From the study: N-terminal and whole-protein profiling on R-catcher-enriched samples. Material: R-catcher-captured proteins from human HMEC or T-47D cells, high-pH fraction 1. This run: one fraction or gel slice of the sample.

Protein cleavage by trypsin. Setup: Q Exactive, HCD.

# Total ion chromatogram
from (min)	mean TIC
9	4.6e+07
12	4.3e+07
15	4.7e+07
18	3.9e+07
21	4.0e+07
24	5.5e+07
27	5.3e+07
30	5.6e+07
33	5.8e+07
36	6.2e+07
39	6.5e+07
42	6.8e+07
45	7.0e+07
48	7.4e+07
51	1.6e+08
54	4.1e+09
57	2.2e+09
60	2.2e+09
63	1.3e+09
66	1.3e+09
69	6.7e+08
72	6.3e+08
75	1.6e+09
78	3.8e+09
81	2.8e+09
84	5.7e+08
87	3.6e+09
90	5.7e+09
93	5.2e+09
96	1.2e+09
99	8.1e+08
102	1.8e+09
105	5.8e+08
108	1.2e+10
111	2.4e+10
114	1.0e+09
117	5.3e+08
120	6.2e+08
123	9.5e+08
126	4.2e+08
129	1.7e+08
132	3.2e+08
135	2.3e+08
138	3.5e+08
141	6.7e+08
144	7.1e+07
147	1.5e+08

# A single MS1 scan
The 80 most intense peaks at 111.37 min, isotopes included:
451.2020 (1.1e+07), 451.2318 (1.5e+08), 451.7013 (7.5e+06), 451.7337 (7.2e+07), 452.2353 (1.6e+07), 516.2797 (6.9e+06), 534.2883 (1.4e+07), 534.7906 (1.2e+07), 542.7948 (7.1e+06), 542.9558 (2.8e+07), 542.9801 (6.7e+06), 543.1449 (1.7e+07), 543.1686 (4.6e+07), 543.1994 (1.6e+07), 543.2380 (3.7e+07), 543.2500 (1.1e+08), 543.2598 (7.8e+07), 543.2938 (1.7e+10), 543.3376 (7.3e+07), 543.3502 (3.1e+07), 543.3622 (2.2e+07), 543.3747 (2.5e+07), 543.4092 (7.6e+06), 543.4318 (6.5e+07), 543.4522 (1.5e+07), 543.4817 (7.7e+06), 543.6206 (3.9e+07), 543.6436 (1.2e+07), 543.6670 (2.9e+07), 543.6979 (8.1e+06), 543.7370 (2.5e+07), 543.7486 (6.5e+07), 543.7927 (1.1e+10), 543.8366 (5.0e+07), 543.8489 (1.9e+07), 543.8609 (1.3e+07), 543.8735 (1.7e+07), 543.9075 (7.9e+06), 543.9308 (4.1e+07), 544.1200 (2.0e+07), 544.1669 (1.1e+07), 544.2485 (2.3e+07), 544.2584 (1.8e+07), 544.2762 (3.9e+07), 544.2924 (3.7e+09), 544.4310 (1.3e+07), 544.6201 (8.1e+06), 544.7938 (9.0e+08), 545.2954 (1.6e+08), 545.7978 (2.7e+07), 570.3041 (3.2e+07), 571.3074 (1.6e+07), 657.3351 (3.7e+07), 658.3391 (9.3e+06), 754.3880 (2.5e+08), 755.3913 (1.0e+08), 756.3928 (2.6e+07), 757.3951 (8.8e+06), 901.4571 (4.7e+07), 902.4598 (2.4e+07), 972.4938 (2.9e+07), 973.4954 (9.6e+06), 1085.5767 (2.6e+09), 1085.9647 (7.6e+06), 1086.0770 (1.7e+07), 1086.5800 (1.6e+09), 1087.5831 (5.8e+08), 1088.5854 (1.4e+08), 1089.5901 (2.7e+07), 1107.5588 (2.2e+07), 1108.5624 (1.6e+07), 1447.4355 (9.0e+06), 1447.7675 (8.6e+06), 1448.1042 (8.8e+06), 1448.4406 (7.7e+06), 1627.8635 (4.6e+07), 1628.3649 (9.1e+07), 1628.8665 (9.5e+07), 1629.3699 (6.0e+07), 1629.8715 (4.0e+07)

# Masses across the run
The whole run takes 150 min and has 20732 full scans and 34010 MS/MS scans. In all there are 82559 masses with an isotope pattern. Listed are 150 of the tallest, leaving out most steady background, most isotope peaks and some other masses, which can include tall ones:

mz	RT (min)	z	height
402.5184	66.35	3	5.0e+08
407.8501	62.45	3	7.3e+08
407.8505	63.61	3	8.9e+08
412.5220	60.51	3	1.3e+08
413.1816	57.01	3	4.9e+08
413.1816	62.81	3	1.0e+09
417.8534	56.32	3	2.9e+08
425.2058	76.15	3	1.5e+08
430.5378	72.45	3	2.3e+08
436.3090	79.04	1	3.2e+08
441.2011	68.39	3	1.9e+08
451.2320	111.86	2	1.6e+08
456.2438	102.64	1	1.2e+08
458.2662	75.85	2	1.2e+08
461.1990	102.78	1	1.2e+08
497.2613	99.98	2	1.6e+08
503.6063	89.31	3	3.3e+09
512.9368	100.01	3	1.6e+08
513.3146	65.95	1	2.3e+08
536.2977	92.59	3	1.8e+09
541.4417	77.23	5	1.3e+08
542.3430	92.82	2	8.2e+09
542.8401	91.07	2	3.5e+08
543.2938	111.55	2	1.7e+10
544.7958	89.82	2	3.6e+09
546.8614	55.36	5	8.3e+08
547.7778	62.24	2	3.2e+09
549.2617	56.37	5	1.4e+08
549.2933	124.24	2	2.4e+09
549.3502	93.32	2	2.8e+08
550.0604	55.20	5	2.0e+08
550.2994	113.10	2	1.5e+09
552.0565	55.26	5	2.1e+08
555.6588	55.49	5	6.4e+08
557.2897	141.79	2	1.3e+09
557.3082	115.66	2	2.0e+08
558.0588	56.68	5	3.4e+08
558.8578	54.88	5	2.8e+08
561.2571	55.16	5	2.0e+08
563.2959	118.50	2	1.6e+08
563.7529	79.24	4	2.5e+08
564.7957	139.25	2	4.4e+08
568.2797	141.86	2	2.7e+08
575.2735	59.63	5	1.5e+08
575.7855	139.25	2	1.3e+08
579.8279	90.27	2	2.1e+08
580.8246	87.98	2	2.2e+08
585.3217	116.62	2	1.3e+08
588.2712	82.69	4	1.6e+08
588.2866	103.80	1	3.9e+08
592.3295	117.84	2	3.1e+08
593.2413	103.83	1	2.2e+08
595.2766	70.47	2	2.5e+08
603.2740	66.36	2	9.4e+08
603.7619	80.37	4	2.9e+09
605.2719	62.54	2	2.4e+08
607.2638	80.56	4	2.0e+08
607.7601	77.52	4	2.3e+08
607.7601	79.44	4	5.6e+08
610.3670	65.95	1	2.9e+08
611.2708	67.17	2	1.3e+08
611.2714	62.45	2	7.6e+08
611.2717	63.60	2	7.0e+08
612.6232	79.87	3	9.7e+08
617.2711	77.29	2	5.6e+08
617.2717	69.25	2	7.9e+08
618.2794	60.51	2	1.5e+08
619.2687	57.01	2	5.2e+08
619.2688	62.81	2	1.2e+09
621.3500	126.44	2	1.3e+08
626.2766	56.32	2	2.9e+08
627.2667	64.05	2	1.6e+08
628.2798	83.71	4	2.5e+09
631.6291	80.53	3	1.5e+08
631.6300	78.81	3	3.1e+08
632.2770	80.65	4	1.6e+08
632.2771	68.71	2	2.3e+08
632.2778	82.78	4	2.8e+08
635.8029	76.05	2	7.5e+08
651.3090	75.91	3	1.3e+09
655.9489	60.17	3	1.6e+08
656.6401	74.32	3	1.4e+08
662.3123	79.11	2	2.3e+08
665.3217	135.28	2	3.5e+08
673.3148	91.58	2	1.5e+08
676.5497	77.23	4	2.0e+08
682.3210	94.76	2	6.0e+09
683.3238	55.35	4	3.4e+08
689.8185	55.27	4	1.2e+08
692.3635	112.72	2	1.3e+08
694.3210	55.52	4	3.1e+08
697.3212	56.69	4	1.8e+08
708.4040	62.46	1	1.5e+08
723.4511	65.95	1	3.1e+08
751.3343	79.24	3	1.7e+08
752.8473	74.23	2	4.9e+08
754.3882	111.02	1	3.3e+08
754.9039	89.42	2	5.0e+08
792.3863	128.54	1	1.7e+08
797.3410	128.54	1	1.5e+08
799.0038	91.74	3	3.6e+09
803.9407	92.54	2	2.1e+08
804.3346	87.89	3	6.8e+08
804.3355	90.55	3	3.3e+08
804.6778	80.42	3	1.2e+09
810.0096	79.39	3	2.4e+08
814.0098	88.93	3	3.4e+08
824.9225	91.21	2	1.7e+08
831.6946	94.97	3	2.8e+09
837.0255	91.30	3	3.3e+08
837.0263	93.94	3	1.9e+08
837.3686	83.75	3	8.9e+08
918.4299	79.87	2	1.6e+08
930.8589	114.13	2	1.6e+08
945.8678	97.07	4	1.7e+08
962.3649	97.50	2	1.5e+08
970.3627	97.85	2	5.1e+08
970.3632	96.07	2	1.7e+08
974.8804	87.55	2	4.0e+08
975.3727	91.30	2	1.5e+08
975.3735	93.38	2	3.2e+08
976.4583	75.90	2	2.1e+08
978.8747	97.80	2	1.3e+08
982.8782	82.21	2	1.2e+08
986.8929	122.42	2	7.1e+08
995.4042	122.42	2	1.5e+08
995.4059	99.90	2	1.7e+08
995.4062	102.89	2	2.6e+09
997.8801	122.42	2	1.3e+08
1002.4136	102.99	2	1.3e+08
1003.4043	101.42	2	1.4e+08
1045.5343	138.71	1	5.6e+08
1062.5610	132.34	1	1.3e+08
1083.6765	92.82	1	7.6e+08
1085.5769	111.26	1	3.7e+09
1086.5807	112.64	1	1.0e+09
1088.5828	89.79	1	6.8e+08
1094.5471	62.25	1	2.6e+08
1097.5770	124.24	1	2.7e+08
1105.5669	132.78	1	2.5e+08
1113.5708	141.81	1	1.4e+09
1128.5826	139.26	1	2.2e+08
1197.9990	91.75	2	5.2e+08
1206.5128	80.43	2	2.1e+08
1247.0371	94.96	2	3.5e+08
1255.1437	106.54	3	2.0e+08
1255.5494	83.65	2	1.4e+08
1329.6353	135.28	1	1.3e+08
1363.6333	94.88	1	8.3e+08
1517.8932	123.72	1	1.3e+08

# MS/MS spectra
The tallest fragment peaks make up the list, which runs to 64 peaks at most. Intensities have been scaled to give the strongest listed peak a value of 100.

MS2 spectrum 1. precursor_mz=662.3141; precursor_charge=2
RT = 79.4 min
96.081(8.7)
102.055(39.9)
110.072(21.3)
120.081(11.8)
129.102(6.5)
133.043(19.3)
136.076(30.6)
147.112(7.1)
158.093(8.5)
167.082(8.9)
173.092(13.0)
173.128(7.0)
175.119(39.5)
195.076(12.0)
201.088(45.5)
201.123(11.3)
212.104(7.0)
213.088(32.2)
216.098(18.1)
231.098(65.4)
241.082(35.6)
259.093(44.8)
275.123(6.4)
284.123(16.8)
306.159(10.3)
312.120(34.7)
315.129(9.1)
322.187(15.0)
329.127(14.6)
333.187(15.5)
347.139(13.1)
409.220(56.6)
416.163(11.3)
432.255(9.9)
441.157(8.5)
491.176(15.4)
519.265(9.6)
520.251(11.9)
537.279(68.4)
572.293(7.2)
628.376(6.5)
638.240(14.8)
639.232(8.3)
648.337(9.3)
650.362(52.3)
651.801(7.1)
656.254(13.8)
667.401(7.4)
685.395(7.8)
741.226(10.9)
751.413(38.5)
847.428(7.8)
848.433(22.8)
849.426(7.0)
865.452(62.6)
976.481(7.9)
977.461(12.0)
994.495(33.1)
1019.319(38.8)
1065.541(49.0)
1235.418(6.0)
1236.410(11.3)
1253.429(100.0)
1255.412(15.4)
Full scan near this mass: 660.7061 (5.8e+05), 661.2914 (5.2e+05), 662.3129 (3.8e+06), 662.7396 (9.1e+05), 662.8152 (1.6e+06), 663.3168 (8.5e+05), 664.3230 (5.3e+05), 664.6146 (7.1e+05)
Potential peptides:
#1 EEAENTLQSFR [0.99]
From: Vimentin (VIM, P08670)
Fragment annotation:
m/z 537.279: y4
m/z 231.098: a2
m/z 865.452: y7
m/z 409.220: y3
m/z 650.362: y5
m/z 1065.541: y9
m/z 201.088: internal EA
m/z 259.093: b2
m/z 102.055: a1
m/z 175.119: y1
m/z 751.413: y6
m/z 241.082: b2-H2O
m/z 312.120: b3-H2O
m/z 994.495: y8
m/z 848.433: y7-NH3
m/z 216.098: internal NT
m/z 322.187: y2
m/z 656.254: b6-H2O
m/z 173.092: internal EA-CO
m/z 977.461: y8-NH3
m/z 520.251: y4-NH3
m/z 120.081: F immonium
m/z 519.265: y4-H2O
m/z 315.129: internal AEN
m/z 158.093: y1-NH3
m/z 976.481: y8-H2O

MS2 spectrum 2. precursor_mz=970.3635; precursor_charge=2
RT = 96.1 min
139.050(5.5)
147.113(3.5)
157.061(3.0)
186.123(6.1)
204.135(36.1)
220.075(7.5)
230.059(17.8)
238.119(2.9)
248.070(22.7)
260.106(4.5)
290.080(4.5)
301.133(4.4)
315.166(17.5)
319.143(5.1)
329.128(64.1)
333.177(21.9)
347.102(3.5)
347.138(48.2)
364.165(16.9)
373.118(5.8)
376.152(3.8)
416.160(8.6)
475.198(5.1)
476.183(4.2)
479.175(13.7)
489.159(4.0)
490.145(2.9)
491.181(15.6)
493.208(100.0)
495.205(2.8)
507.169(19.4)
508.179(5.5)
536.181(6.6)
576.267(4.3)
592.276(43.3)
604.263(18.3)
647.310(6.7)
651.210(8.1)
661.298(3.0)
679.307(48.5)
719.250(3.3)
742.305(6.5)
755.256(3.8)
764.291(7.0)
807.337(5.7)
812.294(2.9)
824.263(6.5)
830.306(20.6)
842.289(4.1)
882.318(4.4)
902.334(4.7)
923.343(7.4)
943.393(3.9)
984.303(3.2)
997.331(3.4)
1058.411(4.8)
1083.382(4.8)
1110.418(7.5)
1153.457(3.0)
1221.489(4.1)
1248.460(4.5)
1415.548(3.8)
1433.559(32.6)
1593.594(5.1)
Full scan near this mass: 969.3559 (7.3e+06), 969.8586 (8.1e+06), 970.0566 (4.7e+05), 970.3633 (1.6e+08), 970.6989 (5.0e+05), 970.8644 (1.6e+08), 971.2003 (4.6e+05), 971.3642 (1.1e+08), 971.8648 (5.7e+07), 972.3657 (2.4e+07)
Potential peptides:
#1 C(+57.02)SVC(+57.02)PDYDLC(+47.98)SVC(+57.02)EGK [0.90]
From: Sequestosome-1 (SQSTM1, Q13501)
Fragment annotation:
m/z 493.208: y4
m/z 329.128: b3-H2O
m/z 679.307: y6
m/z 347.138: b3
m/z 592.276: y5
m/z 204.135: y2
m/z 1433.559: y12
m/z 248.070: b2
m/z 333.177: y3
m/z 830.306: y7
m/z 507.169: b4
m/z 604.263: internal PDYDL
m/z 230.059: b2-H2O
m/z 315.166: y3-H2O
m/z 491.181: internal PDYD
m/z 479.175: a4
m/z 220.075: a2
m/z 1110.418: b9
m/z 536.181: internal C(+57.02)PDY
m/z 186.123: y2-H2O
m/z 373.118: internal C(+57.02)PD
m/z 319.143: a3
m/z 1593.594: y13
m/z 475.198: y4-H2O
m/z 1058.411: y9
m/z 290.080: internal C(+57.02)E
m/z 260.106: internal VC(+57.02)
m/z 882.318: b7
m/z 476.183: y4-NH3
m/z 1221.489: y10
m/z 489.159: b4-H2O
m/z 943.393: y8
m/z 1415.548: y12-H2O
m/z 376.152: internal PDY
m/z 755.256: internal PDYDLC(+47.98)
m/z 347.102: internal C(+57.02)EG
m/z 147.113: y1
m/z 997.331: b8
m/z 719.250: b6
m/z 661.298: y6-H2O
m/z 812.294: y7-H2O

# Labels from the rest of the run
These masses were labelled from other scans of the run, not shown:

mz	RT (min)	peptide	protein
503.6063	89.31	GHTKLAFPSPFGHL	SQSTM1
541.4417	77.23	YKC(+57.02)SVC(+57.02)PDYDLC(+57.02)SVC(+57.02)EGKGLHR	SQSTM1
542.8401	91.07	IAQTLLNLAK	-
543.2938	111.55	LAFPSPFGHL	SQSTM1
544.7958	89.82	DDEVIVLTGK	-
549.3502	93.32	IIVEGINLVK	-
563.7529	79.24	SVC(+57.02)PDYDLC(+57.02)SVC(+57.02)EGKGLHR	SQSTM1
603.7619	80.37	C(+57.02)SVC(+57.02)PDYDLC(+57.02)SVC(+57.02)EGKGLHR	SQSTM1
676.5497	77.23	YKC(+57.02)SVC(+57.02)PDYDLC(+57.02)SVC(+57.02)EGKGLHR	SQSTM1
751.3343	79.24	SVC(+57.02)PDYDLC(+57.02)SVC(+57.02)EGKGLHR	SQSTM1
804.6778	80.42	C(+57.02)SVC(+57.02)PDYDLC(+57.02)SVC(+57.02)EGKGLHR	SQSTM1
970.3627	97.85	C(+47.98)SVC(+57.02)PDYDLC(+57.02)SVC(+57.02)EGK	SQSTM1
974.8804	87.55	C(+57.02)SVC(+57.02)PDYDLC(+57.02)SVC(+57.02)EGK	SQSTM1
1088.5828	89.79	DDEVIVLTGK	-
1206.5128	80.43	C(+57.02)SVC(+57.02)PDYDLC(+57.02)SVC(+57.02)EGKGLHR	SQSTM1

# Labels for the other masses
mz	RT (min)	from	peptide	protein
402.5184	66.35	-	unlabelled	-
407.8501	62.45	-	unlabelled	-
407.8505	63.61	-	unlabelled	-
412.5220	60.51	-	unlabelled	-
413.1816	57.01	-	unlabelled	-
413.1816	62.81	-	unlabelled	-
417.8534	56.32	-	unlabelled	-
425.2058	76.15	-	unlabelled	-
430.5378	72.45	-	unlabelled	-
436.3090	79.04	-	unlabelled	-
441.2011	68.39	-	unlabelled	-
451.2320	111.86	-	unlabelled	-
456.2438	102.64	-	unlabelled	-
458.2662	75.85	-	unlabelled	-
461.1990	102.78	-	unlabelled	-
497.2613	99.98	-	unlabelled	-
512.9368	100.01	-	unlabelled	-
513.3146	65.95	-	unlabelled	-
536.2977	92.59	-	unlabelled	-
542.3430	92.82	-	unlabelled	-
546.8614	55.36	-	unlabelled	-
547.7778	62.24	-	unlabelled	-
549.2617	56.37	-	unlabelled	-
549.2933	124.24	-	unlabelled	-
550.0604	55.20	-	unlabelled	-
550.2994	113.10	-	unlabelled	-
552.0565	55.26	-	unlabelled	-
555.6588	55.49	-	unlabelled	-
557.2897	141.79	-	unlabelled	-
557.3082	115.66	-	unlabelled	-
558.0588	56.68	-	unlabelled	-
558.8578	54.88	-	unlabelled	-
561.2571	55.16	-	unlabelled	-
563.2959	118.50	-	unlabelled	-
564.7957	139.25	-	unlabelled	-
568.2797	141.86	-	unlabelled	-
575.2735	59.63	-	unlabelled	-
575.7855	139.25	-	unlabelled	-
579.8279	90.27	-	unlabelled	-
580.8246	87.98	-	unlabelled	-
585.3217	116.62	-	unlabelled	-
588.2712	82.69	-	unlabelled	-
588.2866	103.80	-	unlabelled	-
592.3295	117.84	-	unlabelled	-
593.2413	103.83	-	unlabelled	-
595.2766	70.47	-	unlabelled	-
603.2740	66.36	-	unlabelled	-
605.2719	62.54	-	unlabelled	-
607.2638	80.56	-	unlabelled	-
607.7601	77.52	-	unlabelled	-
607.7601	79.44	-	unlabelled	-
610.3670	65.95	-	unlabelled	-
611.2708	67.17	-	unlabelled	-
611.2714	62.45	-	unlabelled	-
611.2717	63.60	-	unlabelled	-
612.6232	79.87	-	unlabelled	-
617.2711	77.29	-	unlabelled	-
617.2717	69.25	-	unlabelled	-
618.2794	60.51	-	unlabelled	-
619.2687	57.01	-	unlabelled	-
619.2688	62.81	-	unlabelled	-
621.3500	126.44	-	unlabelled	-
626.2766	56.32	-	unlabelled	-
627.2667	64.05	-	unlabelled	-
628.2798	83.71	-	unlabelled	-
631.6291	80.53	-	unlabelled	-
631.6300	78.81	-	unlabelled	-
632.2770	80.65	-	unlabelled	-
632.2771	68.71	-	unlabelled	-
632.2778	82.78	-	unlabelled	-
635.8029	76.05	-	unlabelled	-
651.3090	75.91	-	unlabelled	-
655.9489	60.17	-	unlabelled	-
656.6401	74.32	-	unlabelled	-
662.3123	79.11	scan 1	EEAENTLQSFR	VIM
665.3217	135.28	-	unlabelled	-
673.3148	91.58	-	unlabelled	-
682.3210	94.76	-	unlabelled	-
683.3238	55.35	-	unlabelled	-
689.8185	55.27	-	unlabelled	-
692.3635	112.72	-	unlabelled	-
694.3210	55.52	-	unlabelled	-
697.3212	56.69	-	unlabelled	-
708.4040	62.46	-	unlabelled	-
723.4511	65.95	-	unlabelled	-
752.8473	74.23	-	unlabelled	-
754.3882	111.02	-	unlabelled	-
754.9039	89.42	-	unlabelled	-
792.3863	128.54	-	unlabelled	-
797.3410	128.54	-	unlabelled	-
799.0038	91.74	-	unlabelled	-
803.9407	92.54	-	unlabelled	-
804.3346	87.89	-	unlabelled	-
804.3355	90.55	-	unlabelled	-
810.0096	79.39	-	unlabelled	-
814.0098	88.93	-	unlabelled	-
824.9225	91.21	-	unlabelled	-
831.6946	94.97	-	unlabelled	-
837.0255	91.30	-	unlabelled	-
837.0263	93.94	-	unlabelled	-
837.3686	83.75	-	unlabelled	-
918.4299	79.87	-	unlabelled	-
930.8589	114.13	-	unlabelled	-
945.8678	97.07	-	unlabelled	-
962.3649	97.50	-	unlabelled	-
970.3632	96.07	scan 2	C(+57.02)SVC(+57.02)PDYDLC(+47.98)SVC(+57.02)EGK	SQSTM1
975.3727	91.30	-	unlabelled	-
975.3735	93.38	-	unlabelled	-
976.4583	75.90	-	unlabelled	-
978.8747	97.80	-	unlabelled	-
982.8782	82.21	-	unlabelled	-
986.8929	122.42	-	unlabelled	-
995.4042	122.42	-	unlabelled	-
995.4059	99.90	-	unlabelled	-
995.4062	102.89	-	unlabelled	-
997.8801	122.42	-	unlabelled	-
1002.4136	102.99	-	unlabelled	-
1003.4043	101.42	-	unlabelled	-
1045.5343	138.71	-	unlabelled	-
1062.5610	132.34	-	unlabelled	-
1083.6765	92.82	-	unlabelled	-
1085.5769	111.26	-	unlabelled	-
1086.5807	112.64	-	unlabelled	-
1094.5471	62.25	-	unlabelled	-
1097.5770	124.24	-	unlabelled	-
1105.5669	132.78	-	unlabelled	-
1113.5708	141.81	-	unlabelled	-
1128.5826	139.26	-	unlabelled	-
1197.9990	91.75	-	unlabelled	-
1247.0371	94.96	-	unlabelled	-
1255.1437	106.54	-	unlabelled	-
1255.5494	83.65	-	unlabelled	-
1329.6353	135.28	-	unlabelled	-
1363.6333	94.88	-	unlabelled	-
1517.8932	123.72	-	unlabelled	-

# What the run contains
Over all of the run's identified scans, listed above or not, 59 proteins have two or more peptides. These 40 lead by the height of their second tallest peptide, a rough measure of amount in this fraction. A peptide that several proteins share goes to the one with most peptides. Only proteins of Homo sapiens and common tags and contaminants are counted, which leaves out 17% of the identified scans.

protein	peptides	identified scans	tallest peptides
Sequestosome-1 (SQSTM1, Q13501)	24	197	1.7e+10 3.3e+09 2.9e+09
Vimentin (VIM, P08670)	9	12	2.9e+08 2.3e+08 1.1e+08
Streptavidin (P22629, Streptomyces avidinii), a common contaminant	3	11	7.7e+08 9.4e+07 3.1e+06
Trypsin (P00761, Sus scrofa), a common contaminant	2	6	2.7e+08 7.2e+07
Protein NipSnap homolog 3A (NIPSNAP3A, Q9UFN0)	5	5	2.6e+07 1.2e+07 3.2e+06
Peroxiredoxin-4 (PRDX4, Q13162)	2	3	2.1e+07 1.2e+07
Keratin, type II cytoskeletal 1 (KRT1, P04264), a common contaminant	3	3	2.6e+07 1.1e+07 3.8e+05
Early endosome antigen 1 (EEA1, Q15075)	5	6	9.9e+06 8.6e+06 2.8e+06
Endoplasmic reticulum chaperone BiP (HSPA5, P11021)	6	7	1.2e+07 5.8e+06 3.6e+06
Heat shock 70 kDa protein 1A (HSPA1A, P0DMV8)	4	5	1.2e+07 5.6e+06 1.8e+06
Pyruvate carboxylase, mitochondrial (PC, P11498)	4	4	2.5e+07 5.5e+06 4.8e+06
Lon protease homolog, mitochondrial (LONP1, P36776)	2	3	6.6e+06 5.2e+06
Keratin, type I cytoskeletal 9 (KRT9, P35527), a common contaminant	5	6	2.2e+07 4.2e+06 2.8e+06
Propionyl-CoA carboxylase alpha chain, mitochondrial (PCCA, P05165)	3	4	4.8e+06 4.1e+06 3.6e+06
Heat shock cognate 71 kDa protein (HSPA8, P11142)	3	4	5.6e+06 3.8e+06 2.0e+06
Keratin, type I cytoskeletal 14 (KRT14, P02533), a common contaminant	2	2	6.2e+06 3.2e+06
Single-stranded DNA-binding protein, mitochondrial (SSBP1, Q04837)	3	4	5.8e+06 3.0e+06 2.8e+06
Laminin subunit beta-3 (LAMB3, Q13751)	5	5	2.9e+06 2.8e+06 2.6e+06
Ferrochelatase, mitochondrial (FECH, P22830)	2	3	5.9e+06 2.5e+06
Keratin, type II cytoskeletal 8 (KRT8, P05787)	3	3	1.3e+07 2.4e+06 2.0e+06
Glyceraldehyde-3-phosphate dehydrogenase (GAPDH, P04406)	4	4	2.8e+06 2.3e+06 1.4e+06
Protease 1 (P15636, Achromobacter lyticus), a common contaminant	2	3	6.2e+06 2.2e+06
RNA-binding motif protein, X chromosome (RBMX, P38159) (or a close relative)	2	2	2.5e+06 2.2e+06
Neuroblast differentiation-associated protein AHNAK (AHNAK, Q09666)	4	5	8.0e+06 2.1e+06 1.6e+06
Thioredoxin reductase 2, mitochondrial (TXNRD2, Q9NNW7)	3	3	2.3e+06 2.1e+06 1.1e+06
Large ribosomal subunit protein mL40 (MRPL40, Q9NQ50)	2	2	2.3e+06 2.1e+06
Glutamate dehydrogenase 1, mitochondrial (GLUD1, P00367)	3	6	1.1e+07 1.9e+06 1.4e+06
Beta/gamma crystallin domain-containing protein 1 (CRYBG1, Q9Y4K1)	3	3	4.2e+06 1.7e+06 1.3e+06
Large ribosomal subunit protein uL15m (MRPL15, Q9P015)	2	2	4.3e+06 1.7e+06
Heterogeneous nuclear ribonucleoprotein M (HNRNPM, P52272)	2	2	2.7e+06 1.7e+06
Actin, cytoplasmic 1 (ACTB, P60709) (or a close relative)	3	3	2.1e+06 1.5e+06 4.2e+05
Putative nucleoside diphosphate kinase (NME2P1, O60361) (or a close relative)	2	3	2.6e+06 1.5e+06
Large ribosomal subunit protein mL48 (MRPL48, Q96GC5)	2	4	4.1e+06 1.3e+06
Prelamin-A/C (LMNA, P02545)	3	3	4.5e+06 1.3e+06 8.6e+05
Filamin-B (FLNB, O75369)	2	2	1.8e+06 1.3e+06
Protein ITPRID2 (ITPRID2, P28290)	2	2	3.3e+06 1.3e+06
Peptidyl-prolyl cis-trans isomerase FKBP10 (FKBP10, Q96AY3)	3	5	1.3e+06 1.1e+06 9.9e+05
Citramalyl-CoA lyase, mitochondrial (CLYBL, Q8N0X4)	3	3	1.8e+06 1.1e+06 6.3e+05
Elongation factor 1-alpha 1 (EEF1A1, P68104) (or a close relative)	2	3	1.5e+06 1.1e+06
5-cytosine rRNA methyltransferase NSUN4 (NSUN4, Q96CB9)	2	2	3.3e+06 1.1e+06